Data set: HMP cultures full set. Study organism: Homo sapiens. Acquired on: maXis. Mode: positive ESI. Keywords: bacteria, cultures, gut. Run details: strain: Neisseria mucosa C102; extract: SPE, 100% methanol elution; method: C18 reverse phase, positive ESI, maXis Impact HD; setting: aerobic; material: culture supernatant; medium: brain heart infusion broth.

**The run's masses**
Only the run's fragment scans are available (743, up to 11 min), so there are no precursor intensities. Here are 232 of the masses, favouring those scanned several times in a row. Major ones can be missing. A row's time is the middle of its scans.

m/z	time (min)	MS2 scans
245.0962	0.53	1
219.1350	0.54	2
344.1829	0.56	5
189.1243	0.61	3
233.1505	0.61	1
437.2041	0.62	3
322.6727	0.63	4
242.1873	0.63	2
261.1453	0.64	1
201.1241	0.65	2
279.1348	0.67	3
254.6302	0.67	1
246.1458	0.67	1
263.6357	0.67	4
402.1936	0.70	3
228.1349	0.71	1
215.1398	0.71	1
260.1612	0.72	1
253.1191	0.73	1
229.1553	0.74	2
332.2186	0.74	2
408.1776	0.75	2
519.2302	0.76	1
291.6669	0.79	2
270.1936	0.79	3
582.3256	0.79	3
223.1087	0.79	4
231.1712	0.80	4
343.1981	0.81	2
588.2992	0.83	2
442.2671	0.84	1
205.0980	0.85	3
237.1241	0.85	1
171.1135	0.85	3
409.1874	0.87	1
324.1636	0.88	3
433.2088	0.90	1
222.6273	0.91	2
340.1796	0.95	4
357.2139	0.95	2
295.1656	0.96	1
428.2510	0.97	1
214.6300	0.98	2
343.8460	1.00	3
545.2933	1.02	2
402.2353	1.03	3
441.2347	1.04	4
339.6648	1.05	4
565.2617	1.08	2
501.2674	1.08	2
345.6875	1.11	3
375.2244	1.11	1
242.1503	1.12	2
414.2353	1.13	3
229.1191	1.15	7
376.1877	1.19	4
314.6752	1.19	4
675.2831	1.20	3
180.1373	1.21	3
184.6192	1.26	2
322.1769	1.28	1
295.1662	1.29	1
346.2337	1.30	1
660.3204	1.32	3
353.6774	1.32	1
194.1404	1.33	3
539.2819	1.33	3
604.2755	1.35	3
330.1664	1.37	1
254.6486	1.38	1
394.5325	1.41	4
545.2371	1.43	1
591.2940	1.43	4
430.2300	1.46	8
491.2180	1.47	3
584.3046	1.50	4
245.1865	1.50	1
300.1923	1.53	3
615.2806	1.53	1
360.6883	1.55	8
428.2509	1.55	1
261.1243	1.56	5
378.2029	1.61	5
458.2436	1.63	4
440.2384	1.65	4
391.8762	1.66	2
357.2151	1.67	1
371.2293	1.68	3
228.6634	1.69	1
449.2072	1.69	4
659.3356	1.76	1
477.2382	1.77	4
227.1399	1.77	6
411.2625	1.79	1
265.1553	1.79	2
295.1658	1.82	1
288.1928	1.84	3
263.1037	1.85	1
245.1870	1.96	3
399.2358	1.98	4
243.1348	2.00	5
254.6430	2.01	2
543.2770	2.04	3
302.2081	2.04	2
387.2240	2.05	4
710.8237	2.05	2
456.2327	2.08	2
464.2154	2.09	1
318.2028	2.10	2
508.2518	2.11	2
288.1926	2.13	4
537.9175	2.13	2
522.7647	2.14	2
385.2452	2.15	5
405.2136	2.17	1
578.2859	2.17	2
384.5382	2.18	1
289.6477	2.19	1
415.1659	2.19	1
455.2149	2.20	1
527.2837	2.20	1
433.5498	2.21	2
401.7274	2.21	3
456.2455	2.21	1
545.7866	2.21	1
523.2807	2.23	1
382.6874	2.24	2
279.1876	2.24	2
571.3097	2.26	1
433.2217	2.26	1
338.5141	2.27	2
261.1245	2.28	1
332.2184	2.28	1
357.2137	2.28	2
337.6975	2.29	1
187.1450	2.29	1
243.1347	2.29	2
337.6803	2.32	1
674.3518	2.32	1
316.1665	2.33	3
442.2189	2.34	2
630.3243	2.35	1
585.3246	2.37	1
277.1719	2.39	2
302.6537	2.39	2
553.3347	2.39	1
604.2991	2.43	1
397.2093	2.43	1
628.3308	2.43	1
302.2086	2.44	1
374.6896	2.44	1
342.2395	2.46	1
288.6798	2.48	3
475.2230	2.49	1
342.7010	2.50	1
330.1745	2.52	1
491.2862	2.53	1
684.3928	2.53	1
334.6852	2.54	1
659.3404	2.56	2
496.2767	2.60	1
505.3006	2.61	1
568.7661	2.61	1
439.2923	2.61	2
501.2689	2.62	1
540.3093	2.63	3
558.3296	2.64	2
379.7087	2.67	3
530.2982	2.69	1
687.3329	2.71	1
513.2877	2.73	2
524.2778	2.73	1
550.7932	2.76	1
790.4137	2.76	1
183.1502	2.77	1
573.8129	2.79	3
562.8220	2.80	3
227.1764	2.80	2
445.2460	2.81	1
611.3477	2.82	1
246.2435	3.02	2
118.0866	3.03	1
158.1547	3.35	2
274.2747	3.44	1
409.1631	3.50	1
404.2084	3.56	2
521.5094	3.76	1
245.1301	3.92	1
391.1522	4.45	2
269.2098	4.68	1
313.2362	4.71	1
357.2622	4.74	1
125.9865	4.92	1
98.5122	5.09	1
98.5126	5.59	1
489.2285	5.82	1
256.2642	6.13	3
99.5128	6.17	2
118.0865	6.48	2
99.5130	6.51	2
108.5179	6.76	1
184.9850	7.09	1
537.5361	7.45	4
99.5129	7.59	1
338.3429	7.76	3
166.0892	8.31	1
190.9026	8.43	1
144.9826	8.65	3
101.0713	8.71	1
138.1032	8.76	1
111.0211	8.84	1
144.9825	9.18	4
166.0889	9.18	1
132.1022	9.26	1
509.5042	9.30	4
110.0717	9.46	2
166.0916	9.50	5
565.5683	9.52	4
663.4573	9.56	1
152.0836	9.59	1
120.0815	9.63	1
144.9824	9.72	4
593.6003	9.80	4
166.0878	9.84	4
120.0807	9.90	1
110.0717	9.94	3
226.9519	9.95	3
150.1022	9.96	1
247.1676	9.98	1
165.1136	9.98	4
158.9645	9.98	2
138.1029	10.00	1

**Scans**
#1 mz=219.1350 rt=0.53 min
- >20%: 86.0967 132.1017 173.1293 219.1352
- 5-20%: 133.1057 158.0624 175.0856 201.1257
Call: Formula C9H18N2O4, ion [M+H]+. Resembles Serylleucine (CC(C)CC(NC(=O)C(N)CO)C(=O)O) but not peak for peak; possibly an isomer.
Assigned peaks: 219.1352 precursor | 201.1257 C9H17N2O3+ (H2O lost) | 173.1293 C8H17N2O2+ (CH2O2 lost) | 132.1017 C6H14NO2+ (C3H5NO2 lost) | 86.0967 C5H12N+ (C4H7NO4 lost)

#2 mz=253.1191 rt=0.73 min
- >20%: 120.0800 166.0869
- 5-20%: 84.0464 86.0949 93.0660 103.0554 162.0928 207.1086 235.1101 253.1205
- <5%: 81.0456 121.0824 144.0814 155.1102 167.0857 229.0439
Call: [M+H]+ of C12H16N2O4; probably Ser-phe, NC(CO)C(=O)NC(Cc1ccccc1)C(=O)O or a near isomer. This scan alone may not settle the call. Confidence 0.76.
Assigned peaks: 253.1205 precursor | 235.1101 C12H15N2O3+ (H2O lost) | 166.0869 C9H12NO2+ (C3H5NO2 lost) | 162.0928 C10H12NO+ (C2H5NO3 lost) | 144.0814 C10H10N+ (C2H7NO4 lost) | 103.0554 C8H7+ (C4H10N2O4 lost) | 93.0660 C2H9N2O2+ (C10H8O2 lost) | 81.0456 C4H5N2+ (C8H12O4 lost)
Chance of each structure for C12H16N2O4 [M+H]+: Ser-phe, NC(CO)C(=O)NC(Cc1ccccc1)C(=O)O: 0.45 | other: 0.55

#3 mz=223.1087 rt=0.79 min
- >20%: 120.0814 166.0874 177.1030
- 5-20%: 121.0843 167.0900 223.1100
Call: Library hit: Glycyl-L-phenylalanine; C11H14N2O3; [M+H]+; NCC(=O)NC(Cc1ccccc1)C(=O)O.
Assigned peaks: 223.1100 precursor | 177.1030 C10H13N2O+ (CH2O2 lost) | 166.0874 C9H12NO2+ (piece *NC(Cc1ccccc1)C(=O)O) | 120.0814 C8H10N+ phenylalanine immonium

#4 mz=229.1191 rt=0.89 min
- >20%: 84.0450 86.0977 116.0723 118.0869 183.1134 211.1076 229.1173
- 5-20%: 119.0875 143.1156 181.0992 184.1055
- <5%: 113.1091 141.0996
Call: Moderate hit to Pyroglutamylvaline, CC(C)C(NC(=O)C1CCC(=O)N1)C(=O)O; C10H16N2O4 as [M+H]+. The formula is firmer than the structure.
Assigned peaks: 229.1173 precursor | 211.1076 C10H15N2O3+ (H2O lost) | 183.1134 C9H15N2O2+ (CH2O2 lost) | 118.0869 C5H12NO2+ (C5H5NO2 lost) | 116.0723 C5H10NO2+ (C5H7NO2 lost) | 86.0977 C5H12N+ (C5H5NO4 lost) | 84.0450 C4H6NO+ (C6H11NO3 lost)

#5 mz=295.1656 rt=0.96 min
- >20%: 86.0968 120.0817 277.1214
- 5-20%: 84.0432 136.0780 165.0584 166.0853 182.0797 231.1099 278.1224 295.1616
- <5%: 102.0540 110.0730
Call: Tentatively H-Leu-Tyr-OH, CC(C)CC(N)C(=O)NC(Cc1ccc(O)cc1)C(=O)O or a related isomer (C15H22N2O4, [M+H]+). This scan alone may not settle the call. Confidence 0.54.
Assigned peaks: 120.0817 C8H10N+ (C7H13NO4 lost) | 86.0968 C5H12N+
Chance of each structure for C15H22N2O4 [M+H]+: H-Leu-Tyr-OH, CC(C)CC(N)C(=O)NC(Cc1ccc(O)cc1)C(=O)O: 0.19 | Ile-Tyr, CCC(C)C(N)C(=O)NC(Cc1ccc(O)cc1)C(=O)O: 0.04 | other: 0.77

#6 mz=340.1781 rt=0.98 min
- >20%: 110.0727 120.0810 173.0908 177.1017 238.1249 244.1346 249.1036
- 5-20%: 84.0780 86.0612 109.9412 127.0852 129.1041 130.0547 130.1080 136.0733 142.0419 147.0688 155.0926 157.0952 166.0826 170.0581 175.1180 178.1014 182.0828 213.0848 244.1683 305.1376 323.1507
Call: [M+H]+ of C18H21N5O2; probably Alogliptin, Cn1c(=O)cc(N2CCCC(N)C2)n(Cc2ccccc2C#N)c1=O or a near isomer. This scan alone may not settle the call. Confidence 0.78.
Assigned peaks: 323.1507 C18H19N4O2+ (NH3 lost) | 249.1036 C16H13N2O+ (C2H9N3O lost) | 244.1683 C14H20N4+• | 244.1346 C15H18NO2+ (C3H4N4 lost) | 238.1249 C16H16NO+ (C2H6N4O lost) | 170.0581 C9H6N4+• | 155.0926 C6H11N4O+ (C12H11NO lost) | 147.0688 C9H9NO+• | 120.0810 C8H10N+ | 110.0727 C5H8N3+ | 86.0612 C4H8NO+
Chance of each structure for C18H21N5O2 [M+H]+: Alogliptin, Cn1c(=O)cc(N2CCCC(N)C2)n(Cc2ccccc2C#N)c1=O: 0.40 | other: 0.60

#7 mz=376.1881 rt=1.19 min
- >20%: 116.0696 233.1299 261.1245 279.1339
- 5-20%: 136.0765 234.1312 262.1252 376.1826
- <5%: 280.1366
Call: [M+H]+ of C19H25N3O5; probably Pro-Tyr-Pro, O=C(NC(Cc1ccc(O)cc1)C(=O)N1CCCC1C(=O)O)C1CCCN1 or a near isomer. Confidence 0.74.
Assigned peaks: 279.1339 C14H19N2O4+ (C5H7NO lost) | 261.1245 C14H17N2O3+ (C5H9NO2 lost) | 233.1299 C13H17N2O2+ (C6H9NO3 lost) | 136.0765 C8H10NO+

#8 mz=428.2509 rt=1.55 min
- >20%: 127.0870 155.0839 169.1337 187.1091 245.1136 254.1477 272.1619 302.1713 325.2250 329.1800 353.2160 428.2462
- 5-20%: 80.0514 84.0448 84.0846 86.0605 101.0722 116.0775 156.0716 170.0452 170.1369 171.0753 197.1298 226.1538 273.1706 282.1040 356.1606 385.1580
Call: Tentatively CC(C)C(N)C(=O)N1CCCC1C(=O)NCC(=O)NC(C(=O)NCC(=O)O)C(C)C or a related isomer (C19H33N5O6, [M+H]+). Confidence 0.51. Likely class: Polypeptides.
Assigned peaks: 356.1606 C14H22N5O6+ (C5H12 lost) | 325.2250 C16H29N4O3+ (C3H5NO3 lost) | 302.1713 C13H24N3O5+ (C6H10N2O lost) | 273.1706 C14H25O5+ (C5H9N5O lost) | 272.1619 C12H22N3O4+ (C7H12N2O2 lost) | 254.1477 C7H20N5O5+ (C12H14O lost) | 245.1136 C10H17N2O5+ (C9H17N3O lost) | 197.1298 C10H17N2O2+ | 187.1091 C8H15N2O3+ | 171.0753 C5H9N5O2+• | 170.0452 C7H8NO4+ | 169.1337 C9H17N2O+ | 127.0870 C6H11N2O+ | 101.0722 C4H9N2O+ | 86.0605 C4H8NO+ | 84.0448 C4H6NO+
Chance of each structure for C19H33N5O6 [M+H]+: CC(C)C(N)C(=O)N1CCCC1C(=O)NCC(=O)NC(C(=O)NCC(=O)O)C(C)C: 0.18 | CC(C)C(N)C(=O)NCC(=O)N1CCCC1C(=O)NC(C(=O)NCC(=O)O)C(C)C (in silico): 0.06 | other: 0.76

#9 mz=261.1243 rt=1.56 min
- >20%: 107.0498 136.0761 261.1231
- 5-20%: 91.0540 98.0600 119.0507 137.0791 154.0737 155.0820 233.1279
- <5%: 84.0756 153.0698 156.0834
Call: Formula C14H16N2O3, ion [M+H]+. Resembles cyclo(tyrosyl-prolyl) (c1cc(O)ccc1CC1N=C(O)C2CCCN2C1=O) but not peak for peak; possibly an isomer.
Assigned peaks: 261.1231 precursor | 233.1279 C13H17N2O2+ (CO lost) | 155.0820 C7H11N2O2+ (C7H6O lost) | 154.0737 C7H10N2O2+• | 153.0698 C12H9+ (C2H8N2O3 lost) | 136.0761 C8H10NO+ (C6H7NO2 lost) | 119.0507 C8H7O+ (C6H10N2O2 lost) | 107.0498 C7H7O+ (C7H10N2O2 lost) | 98.0600 C5H8NO+ (C9H9NO2 lost) | 91.0540 C7H7+ (C7H10N2O3 lost)

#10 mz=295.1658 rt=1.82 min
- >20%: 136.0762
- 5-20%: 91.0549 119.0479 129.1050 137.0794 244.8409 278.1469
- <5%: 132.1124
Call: Tentatively H-Tyr-Ile-OH, CCC(C)C(NC(=O)C(N)Cc1ccc(O)cc1)C(=O)O or a related isomer (C15H22N2O4, [M+H]+). This scan alone may not settle the call. Confidence 0.54.
Assigned peaks: 136.0762 C8H10NO+ (C7H13NO3 lost) | 91.0549 C7H7+
Chance of each structure for C15H22N2O4 [M+H]+: H-Tyr-Ile-OH, CCC(C)C(NC(=O)C(N)Cc1ccc(O)cc1)C(=O)O: 0.13 | H-Tyr-Leu-OH, CC(C)CC(NC(=O)C(N)Cc1ccc(O)cc1)C(=O)O: 0.06 | CCCCC(NC(=O)C(N)Cc1ccc(O)cc1)C(=O)O: 0.04 | other: 0.77

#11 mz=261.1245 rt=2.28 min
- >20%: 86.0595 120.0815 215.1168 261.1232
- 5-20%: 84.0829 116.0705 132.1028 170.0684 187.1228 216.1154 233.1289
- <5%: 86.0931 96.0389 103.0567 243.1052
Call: Tentatively cyclo(-L-Phe-D-6-Hyp), O=C1C(Cc2ccccc2)N=C(O)C2(O)CCCN12 or a related isomer (C14H16N2O3, [M+H]+). Confidence 0.70. Likely class: Carboxylic acids and derivatives.
Assigned peaks: 261.1232 precursor | 233.1289 C13H17N2O2+ (CO lost) | 187.1228 C12H15N2+ (C2H2O3 lost) | 170.0684 C7H10N2O3+• | 120.0815 C8H10N+ (C6H7NO3 lost) | 116.0705 C5H10NO2+ (C9H7NO lost) | 86.0595 C4H8NO+ (C10H9NO2 lost)

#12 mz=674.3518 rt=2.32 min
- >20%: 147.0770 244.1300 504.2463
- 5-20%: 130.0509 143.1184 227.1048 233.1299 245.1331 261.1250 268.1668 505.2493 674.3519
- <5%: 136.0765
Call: Tentatively CC(N)C(=O)NC(C(=O)N1CCCC1C(=O)NC(Cc1ccc(O)cc1)C(=O)N1CCCC1C(=O)NC(CCC(N)=O)C(=O)O)C(C)C or a related isomer (C32H47N7O9, [M+H]+). Confidence 0.51.
Assigned peaks: 674.3519 precursor | 268.1668 C13H22N3O3+ | 261.1250 C14H17N2O3+ | 233.1299 C13H17N2O2+ | 147.0770 C5H11N2O3+ | 143.1184 C7H15N2O+ | 136.0765 C8H10NO+ | 130.0509 C5H8NO3+

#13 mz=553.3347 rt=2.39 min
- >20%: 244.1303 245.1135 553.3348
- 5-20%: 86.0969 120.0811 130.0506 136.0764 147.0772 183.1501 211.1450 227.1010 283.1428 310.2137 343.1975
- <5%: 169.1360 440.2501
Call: Tentatively CC(C)CC(N)C(=O)N1CCCC1C(=O)NC(C(=O)N1CCCC1C(=O)NC(CCC(N)=O)C(=O)O)C(C)C or a related isomer (C26H44N6O7, [M+H]+). Confidence 0.57.
Assigned peaks: 553.3348 precursor | 440.2501 C20H34N5O6+ (C6H11NO lost) | 310.2137 C16H28N3O3+ | 245.1135 C10H17N2O5+ | 244.1303 C10H18N3O4+ | 211.1450 C11H19N2O2+ | 183.1501 C10H19N2O+ | 147.0772 C5H11N2O3+ | 136.0764 C8H10NO+ | 130.0506 C5H8NO3+ | 120.0811 C8H10N+ | 86.0969 C5H12N+

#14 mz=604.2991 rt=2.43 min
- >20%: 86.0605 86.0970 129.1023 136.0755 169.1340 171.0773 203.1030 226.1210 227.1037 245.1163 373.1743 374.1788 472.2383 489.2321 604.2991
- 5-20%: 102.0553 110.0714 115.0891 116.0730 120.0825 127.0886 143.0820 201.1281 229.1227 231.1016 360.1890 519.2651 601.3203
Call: Tentatively beta-casochemotide-1, CC(C)C(NC(=O)C1CCCN1C(=O)C(N)Cc1ccc(O)cc1)C(=O)NC(CCC(=O)O)C(=O)N1CCCC1C(=O)O or a related isomer (C29H41N5O9, [M+H]+). This scan alone may not settle the call. Confidence 0.51.
Assigned peaks: 604.2991 precursor | 373.1743 C15H25N4O7+ | 360.1890 C14H26N5O6+ | 231.1016 C14H15O3+ | 229.1227 C15H17O2+ | 227.1037 C10H15N2O4+ | 203.1030 C8H15N2O4+ | 201.1281 C14H17O+ | 171.0773 C7H11N2O3+ | 169.1340 C9H17N2O+ | 143.0820 C6H11N2O2+ | 136.0755 C8H10NO+ | 129.1023 C6H13N2O+ | 110.0714 C5H8N3+ | 102.0553 C4H8NO2+ | 86.0970 C5H12N+ | 86.0605 C4H8NO+
Chance of each structure for C29H41N5O9 [M+H]+: beta-casochemotide-1, CC(C)C(NC(=O)C1CCCN1C(=O)C(N)Cc1ccc(O)cc1)C(=O)NC(CCC(=O)O)C(=O)N1CCCC1C(=O)O: 0.21 | other: 0.79

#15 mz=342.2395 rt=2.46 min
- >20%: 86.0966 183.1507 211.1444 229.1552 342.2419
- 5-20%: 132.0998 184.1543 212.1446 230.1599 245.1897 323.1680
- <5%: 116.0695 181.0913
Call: diprotin A, CCC(C)C(N)C(=O)N1CCCC1C(=O)NC(C(=O)O)C(C)CC or a close isomer (C17H31N3O4, [M+H]+). Confidence 0.94.
Assigned peaks: 342.2419 precursor | 229.1552 C11H21N2O3+ (C6H11NO lost) | 212.1446 C15H18N+ | 211.1444 C11H19N2O2+ (C6H13NO2 lost) | 183.1507 C10H19N2O+ (C7H13NO3 lost) | 86.0966 C5H12N+
Chance of each structure for C17H31N3O4 [M+H]+: diprotin A, CCC(C)C(N)C(=O)N1CCCC1C(=O)NC(C(=O)O)C(C)CC: 0.19 | Leu-Pro-Ile, CCC(C)C(NC(=O)C1CCCN1C(=O)C(N)CC(C)C)C(=O)O: 0.07 | Ile-Pro-Leu, CCC(C)C(N)C(=O)N1CCCC1C(=O)NC(CC(C)C)C(=O)O: 0.06 | Leu-Pro-Leu, CC(C)CC(N)C(=O)N1CCCC1C(=O)NC(CC(C)C)C(=O)O: 0.05 | other: 0.63

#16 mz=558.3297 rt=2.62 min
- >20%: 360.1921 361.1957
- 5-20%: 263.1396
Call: [M+H]+ of C29H43N5O6; probably CC(C)C(N)C(=O)NC(C(=O)N1CCCC1C(=O)N1CCCC1C(=O)NC(Cc1ccccc1)C(=O)O)C(C)C or a near isomer. Confidence 0.78.
Assigned peaks: 360.1921 C19H26N3O4+ (C10H18N2O2 lost) | 263.1396 C14H19N2O3+

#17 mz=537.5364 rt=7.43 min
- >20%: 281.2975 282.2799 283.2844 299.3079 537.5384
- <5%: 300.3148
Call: Tentatively N-[2-(hexadecanoylamino)ethyl]hexadecanamide, CCCCCCCCCCCCCCCC(=O)NCCNC(=O)CCCCCCCCCCCCCCC or a related isomer (C34H68N2O2, [M+H]+). Confidence 0.67.
Assigned peaks: 537.5384 precursor | 299.3079 C18H39N2O+ | 282.2799 C18H36NO+ | 281.2975 C18H37N2+

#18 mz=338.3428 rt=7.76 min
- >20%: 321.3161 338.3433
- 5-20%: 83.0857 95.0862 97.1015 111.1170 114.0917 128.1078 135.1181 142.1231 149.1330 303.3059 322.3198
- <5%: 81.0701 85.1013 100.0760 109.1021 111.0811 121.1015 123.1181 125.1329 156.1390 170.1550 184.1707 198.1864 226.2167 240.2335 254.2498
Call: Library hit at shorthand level: FA 22:1 amide | C22H43NO | [M+H]+.
Assigned peaks: 338.3433 precursor | 321.3161 C22H41O+ (NH3 lost) | 303.3059 C22H39+ (H2O + NH3 lost) | 254.2498 C16H32NO+ (C6H12 lost) | 240.2335 C15H30NO+ (C7H14 lost) | 226.2167 C14H28NO+ (C8H16 lost) | 198.1864 C12H24NO+ (C10H20 lost) | 184.1707 C11H22NO+ (C11H22 lost) | 170.1550 C10H20NO+ (C12H24 lost) | 156.1390 C9H18NO+ (C13H26 lost) | 149.1330 C11H17+ | 142.1231 C8H16NO+ (C14H28 lost) | 135.1181 C10H15+ | 128.1078 C7H14NO+ | 125.1329 C9H17+ | 123.1181 C9H15+ | 121.1015 C9H13+ | 114.0917 C6H12NO+ | 111.1170 C8H15+ | 111.0811 C7H11O+ | 109.1021 C8H13+ | 100.0760 C5H10NO+ | 97.1015 C7H13+ | 95.0862 C7H11+ | 85.1013 C6H13+ | 83.0857 C6H11+ | 81.0701 C6H9+

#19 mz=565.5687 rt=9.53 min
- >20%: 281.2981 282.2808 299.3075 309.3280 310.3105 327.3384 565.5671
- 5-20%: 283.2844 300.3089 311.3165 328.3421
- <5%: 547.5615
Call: [M+H]+ of C36H72N2O2; probably N-[2-(hexadecanoylamino)ethyl]octadecanamide, CCCCCCCCCCCCCCCCCC(=O)NCCNC(=O)CCCCCCCCCCCCCCC or a near isomer. Confidence 0.73.
Assigned peaks: 565.5671 precursor | 547.5615 C36H71N2O+ (H2O lost) | 327.3384 C20H43N2O+ | 310.3105 C20H40NO+ | 309.3280 C20H41N2+ | 299.3075 C18H39N2O+ | 282.2808 C18H36NO+ | 281.2981 C18H37N2+

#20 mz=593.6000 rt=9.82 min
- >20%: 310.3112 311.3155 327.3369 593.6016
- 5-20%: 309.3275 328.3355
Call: [M+H]+ of C38H76N2O2; probably CCCCCCCCCCCCCCCCCC(=O)NCCNC(=O)CCCCCCCCCCCCCCCCC or a near isomer. Confidence 0.73.
Assigned peaks: 593.6016 precursor | 327.3369 C20H43N2O+ | 310.3112 C20H40NO+ | 309.3275 C20H41N2+

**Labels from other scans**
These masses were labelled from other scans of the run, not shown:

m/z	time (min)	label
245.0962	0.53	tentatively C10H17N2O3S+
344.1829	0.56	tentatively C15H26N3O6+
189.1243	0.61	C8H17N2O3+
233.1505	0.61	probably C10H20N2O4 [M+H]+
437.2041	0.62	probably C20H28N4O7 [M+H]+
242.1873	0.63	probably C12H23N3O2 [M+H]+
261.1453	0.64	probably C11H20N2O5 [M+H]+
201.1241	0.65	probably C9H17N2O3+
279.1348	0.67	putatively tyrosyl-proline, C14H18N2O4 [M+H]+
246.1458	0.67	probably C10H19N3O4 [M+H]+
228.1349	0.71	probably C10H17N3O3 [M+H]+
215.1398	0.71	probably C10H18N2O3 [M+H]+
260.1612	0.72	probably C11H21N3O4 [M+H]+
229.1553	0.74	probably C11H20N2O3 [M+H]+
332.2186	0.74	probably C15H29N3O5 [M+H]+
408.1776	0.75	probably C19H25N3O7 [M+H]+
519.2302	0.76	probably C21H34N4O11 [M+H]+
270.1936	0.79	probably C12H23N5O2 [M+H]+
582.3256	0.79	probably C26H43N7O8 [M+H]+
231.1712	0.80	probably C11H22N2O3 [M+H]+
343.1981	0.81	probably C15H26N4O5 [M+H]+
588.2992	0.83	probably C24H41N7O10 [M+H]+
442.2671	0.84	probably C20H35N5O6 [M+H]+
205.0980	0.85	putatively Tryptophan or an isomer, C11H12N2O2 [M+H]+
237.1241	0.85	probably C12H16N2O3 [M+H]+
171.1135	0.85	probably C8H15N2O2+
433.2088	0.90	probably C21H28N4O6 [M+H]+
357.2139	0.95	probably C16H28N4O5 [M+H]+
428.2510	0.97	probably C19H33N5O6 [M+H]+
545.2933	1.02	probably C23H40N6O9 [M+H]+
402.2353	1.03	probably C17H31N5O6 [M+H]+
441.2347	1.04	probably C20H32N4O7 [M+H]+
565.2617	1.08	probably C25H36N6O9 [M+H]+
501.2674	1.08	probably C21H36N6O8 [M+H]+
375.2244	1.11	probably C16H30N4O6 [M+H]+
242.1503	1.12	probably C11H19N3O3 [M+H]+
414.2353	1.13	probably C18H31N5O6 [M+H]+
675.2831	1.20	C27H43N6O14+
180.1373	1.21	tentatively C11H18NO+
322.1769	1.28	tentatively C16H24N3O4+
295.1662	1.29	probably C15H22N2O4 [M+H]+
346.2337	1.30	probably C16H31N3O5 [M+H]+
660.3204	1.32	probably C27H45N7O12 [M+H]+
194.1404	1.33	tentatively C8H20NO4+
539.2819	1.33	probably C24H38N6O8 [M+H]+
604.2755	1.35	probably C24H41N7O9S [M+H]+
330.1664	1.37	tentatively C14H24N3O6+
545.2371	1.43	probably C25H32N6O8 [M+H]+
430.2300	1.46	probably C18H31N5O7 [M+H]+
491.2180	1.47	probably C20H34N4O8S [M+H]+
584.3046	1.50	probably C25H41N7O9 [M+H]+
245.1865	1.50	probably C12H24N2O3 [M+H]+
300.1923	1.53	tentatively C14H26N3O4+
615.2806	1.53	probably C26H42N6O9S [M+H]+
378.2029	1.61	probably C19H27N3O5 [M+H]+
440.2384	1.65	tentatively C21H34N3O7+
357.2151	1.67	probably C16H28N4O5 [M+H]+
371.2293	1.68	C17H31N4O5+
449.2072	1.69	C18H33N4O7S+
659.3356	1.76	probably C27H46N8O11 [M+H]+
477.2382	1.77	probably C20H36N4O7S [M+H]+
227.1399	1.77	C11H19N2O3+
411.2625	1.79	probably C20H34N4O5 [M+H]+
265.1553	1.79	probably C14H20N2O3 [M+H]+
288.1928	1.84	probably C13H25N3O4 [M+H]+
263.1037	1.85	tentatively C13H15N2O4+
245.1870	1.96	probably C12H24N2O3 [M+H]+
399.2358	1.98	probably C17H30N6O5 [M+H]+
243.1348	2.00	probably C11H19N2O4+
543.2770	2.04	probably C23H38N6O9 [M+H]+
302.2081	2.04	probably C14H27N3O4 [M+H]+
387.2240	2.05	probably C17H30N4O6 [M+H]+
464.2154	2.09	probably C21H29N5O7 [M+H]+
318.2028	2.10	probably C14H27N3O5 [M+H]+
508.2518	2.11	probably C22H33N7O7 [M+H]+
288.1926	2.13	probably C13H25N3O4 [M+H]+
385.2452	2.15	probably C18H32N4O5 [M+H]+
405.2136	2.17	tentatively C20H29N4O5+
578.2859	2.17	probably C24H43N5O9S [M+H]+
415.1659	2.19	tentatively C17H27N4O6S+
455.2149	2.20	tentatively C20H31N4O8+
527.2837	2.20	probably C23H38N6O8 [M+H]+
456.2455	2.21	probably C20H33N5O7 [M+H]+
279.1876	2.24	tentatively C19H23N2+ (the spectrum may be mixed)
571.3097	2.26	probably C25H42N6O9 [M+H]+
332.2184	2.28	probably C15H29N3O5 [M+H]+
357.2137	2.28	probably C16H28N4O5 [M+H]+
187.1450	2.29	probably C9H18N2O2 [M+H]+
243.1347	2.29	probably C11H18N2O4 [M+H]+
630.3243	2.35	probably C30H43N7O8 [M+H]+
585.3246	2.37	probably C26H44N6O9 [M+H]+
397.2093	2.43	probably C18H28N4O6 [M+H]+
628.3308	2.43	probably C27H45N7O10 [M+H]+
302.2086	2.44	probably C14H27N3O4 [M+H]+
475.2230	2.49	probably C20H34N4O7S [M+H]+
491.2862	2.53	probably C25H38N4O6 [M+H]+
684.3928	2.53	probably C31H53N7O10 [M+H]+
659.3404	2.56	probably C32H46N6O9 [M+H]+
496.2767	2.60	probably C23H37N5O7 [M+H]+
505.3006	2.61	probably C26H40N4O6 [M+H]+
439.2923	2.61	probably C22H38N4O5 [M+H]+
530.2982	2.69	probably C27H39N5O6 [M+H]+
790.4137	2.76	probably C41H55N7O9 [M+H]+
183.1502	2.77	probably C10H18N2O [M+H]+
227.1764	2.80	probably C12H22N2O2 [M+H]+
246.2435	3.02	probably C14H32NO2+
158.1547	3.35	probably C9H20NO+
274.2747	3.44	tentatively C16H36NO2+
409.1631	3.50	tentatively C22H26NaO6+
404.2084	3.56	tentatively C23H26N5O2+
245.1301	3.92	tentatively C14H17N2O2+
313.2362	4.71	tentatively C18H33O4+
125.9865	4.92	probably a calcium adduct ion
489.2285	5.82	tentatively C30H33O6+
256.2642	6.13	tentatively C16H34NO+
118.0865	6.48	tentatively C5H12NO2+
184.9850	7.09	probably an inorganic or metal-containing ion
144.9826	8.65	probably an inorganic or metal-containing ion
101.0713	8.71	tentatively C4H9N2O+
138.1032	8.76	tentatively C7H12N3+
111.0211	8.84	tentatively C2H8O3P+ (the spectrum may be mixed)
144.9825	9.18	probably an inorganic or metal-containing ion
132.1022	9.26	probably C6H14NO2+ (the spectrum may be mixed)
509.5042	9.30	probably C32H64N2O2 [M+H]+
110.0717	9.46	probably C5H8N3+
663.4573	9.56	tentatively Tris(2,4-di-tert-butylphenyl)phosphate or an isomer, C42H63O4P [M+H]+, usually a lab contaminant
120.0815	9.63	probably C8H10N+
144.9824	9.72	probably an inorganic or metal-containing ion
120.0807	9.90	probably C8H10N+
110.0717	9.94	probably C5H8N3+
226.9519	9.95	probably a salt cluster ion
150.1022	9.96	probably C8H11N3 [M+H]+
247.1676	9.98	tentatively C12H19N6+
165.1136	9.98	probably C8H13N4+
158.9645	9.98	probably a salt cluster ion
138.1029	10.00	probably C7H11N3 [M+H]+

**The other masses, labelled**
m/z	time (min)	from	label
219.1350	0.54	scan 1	tentatively Serylleucine or an isomer, C9H18N2O4 [M+H]+
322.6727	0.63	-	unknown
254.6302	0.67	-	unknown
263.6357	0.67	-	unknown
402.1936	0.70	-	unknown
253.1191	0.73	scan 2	likely Ser-phe or an isomer, C12H16N2O4 [M+H]+
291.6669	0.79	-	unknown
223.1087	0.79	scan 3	putatively Glycyl-L-phenylalanine, C11H14N2O3 [M+H]+
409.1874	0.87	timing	probably [2M+H]+ of the molecule that gives 205.0980 (putatively Tryptophan or an isomer)
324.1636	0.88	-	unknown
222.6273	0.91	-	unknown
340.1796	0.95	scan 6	likely Alogliptin or an isomer, C18H21N5O2 [M+H]+
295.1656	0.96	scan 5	tentatively H-Leu-Tyr-OH or an isomer, C15H22N2O4 [M+H]+
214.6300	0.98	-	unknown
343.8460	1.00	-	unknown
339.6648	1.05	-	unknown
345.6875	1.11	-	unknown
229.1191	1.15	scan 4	tentatively Pyroglutamylvaline or an isomer, C10H16N2O4 [M+H]+
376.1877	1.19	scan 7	likely Pro-Tyr-Pro or an isomer, C19H25N3O5 [M+H]+
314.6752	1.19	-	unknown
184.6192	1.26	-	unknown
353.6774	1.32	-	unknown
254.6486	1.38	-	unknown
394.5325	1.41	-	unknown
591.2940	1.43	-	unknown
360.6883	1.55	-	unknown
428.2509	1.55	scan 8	tentatively CC(C)C(N)C(=O)N1CCCC1C(=O)NCC(=O)NC(C(=O)NCC(=O)O)C(C)C or an isomer, C19H33N5O6 [M+H]+
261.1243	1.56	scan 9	tentatively cyclo(tyrosyl-prolyl) or an isomer, C14H16N2O3 [M+H]+
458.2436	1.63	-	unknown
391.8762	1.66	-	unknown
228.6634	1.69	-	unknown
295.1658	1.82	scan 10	tentatively H-Tyr-Ile-OH or an isomer, C15H22N2O4 [M+H]+
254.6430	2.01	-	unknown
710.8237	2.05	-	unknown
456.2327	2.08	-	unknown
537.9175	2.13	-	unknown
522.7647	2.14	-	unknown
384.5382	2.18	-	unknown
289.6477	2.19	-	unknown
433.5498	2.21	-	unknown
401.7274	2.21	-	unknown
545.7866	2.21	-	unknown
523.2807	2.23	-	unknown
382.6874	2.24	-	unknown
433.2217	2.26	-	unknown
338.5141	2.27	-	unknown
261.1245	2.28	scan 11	tentatively cyclo(-L-Phe-D-6-Hyp) or an isomer, C14H16N2O3 [M+H]+
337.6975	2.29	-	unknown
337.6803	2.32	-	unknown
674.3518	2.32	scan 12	tentatively CC(N)C(=O)NC(C(=O)N1CCCC1C(=O)NC(Cc1ccc(O)cc1)C(=O)N1CCCC1C(=O)NC(CCC(N)=O)C(=O)O)C(C)C or an isomer, C32H47N7O9 [M+H]+
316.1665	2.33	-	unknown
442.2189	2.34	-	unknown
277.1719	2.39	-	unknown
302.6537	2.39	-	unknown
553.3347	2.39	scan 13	tentatively CC(C)CC(N)C(=O)N1CCCC1C(=O)NC(C(=O)N1CCCC1C(=O)NC(CCC(N)=O)C(=O)O)C(C)C or an isomer, C26H44N6O7 [M+H]+
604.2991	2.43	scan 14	tentatively beta-casochemotide-1 or an isomer, C29H41N5O9 [M+H]+
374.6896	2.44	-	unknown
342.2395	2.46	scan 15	diprotin A or an isomer, C17H31N3O4 [M+H]+
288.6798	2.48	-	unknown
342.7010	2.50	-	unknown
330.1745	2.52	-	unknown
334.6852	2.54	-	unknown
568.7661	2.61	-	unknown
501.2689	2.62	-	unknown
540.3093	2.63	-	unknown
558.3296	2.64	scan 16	likely CC(C)C(N)C(=O)NC(C(=O)N1CCCC1C(=O)N1CCCC1C(=O)NC(Cc1ccccc1)C(=O)O)C(C)C or an isomer, C29H43N5O6 [M+H]+
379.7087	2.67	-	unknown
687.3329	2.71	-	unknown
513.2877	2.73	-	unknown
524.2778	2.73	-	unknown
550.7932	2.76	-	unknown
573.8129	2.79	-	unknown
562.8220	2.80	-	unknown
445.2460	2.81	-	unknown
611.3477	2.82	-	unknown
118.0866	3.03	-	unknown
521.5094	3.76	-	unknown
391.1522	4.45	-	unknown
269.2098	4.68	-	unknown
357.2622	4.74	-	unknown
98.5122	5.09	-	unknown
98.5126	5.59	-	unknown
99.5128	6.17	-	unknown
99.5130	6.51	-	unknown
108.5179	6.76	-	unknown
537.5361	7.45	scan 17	tentatively N-[2-(hexadecanoylamino)ethyl]hexadecanamide or an isomer, C34H68N2O2 [M+H]+, usually a lab contaminant
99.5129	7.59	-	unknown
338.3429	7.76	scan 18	putatively FA 22:1 amide, C22H43NO [M+H]+, usually a lab contaminant
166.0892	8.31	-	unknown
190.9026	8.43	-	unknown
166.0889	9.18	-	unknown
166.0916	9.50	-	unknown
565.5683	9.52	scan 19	likely N-[2-(hexadecanoylamino)ethyl]octadecanamide or an isomer, C36H72N2O2 [M+H]+, usually a lab contaminant
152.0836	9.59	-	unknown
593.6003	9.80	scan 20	likely CCCCCCCCCCCCCCCCCC(=O)NCCNC(=O)CCCCCCCCCCCCCCCCC or an isomer, C38H76N2O2 [M+H]+, usually a lab contaminant
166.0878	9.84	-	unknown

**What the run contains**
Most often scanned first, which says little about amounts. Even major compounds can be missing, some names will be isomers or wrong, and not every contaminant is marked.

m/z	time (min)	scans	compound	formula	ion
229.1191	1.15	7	tentatively Pyroglutamylvaline or an isomer	C10H16N2O4	[M+H]+
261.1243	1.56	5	tentatively cyclo(tyrosyl-prolyl) or an isomer	C14H16N2O3	[M+H]+
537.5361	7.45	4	tentatively N-[2-(hexadecanoylamino)ethyl]hexadecanamide or an isomer, usually a lab contaminant	C34H68N2O2	[M+H]+
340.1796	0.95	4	likely Alogliptin or an isomer	C18H21N5O2	[M+H]+
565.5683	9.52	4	likely N-[2-(hexadecanoylamino)ethyl]octadecanamide or an isomer, usually a lab contaminant	C36H72N2O2	[M+H]+
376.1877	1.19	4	likely Pro-Tyr-Pro or an isomer	C19H25N3O5	[M+H]+
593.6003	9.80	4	likely CCCCCCCCCCCCCCCCCC(=O)NCCNC(=O)CCCCCCCCCCCCCCCCC or an isomer, usually a lab contaminant	C38H76N2O2	[M+H]+
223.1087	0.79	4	putatively Glycyl-L-phenylalanine	C11H14N2O3	[M+H]+
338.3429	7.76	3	putatively FA 22:1 amide, usually a lab contaminant	C22H43NO	[M+H]+
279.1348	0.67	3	putatively tyrosyl-proline	C14H18N2O4	[M+H]+
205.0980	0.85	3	putatively Tryptophan or an isomer	C11H12N2O2	[M+H]+
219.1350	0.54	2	tentatively Serylleucine or an isomer	C9H18N2O4	[M+H]+
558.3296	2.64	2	likely CC(C)C(N)C(=O)NC(C(=O)N1CCCC1C(=O)N1CCCC1C(=O)NC(Cc1ccccc1)C(=O)O)C(C)C or an isomer	C29H43N5O6	[M+H]+
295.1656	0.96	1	tentatively H-Leu-Tyr-OH or an isomer	C15H22N2O4	[M+H]+
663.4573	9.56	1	tentatively Tris(2,4-di-tert-butylphenyl)phosphate or an isomer, usually a lab contaminant	C42H63O4P	[M+H]+
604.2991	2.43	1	tentatively beta-casochemotide-1 or an isomer	C29H41N5O9	[M+H]+
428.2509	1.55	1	tentatively CC(C)C(N)C(=O)N1CCCC1C(=O)NCC(=O)NC(C(=O)NCC(=O)O)C(C)C or an isomer	C19H33N5O6	[M+H]+
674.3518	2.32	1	tentatively CC(N)C(=O)NC(C(=O)N1CCCC1C(=O)NC(Cc1ccc(O)cc1)C(=O)N1CCCC1C(=O)NC(CCC(N)=O)C(=O)O)C(C)C or an isomer	C32H47N7O9	[M+H]+
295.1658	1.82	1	tentatively H-Tyr-Ile-OH or an isomer	C15H22N2O4	[M+H]+
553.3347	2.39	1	tentatively CC(C)CC(N)C(=O)N1CCCC1C(=O)NC(C(=O)N1CCCC1C(=O)NC(CCC(N)=O)C(=O)O)C(C)C or an isomer	C26H44N6O7	[M+H]+
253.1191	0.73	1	likely Ser-phe or an isomer	C12H16N2O4	[M+H]+
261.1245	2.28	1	tentatively cyclo(-L-Phe-D-6-Hyp) or an isomer	C14H16N2O3	[M+H]+
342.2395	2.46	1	diprotin A or an isomer	C17H31N3O4	[M+H]+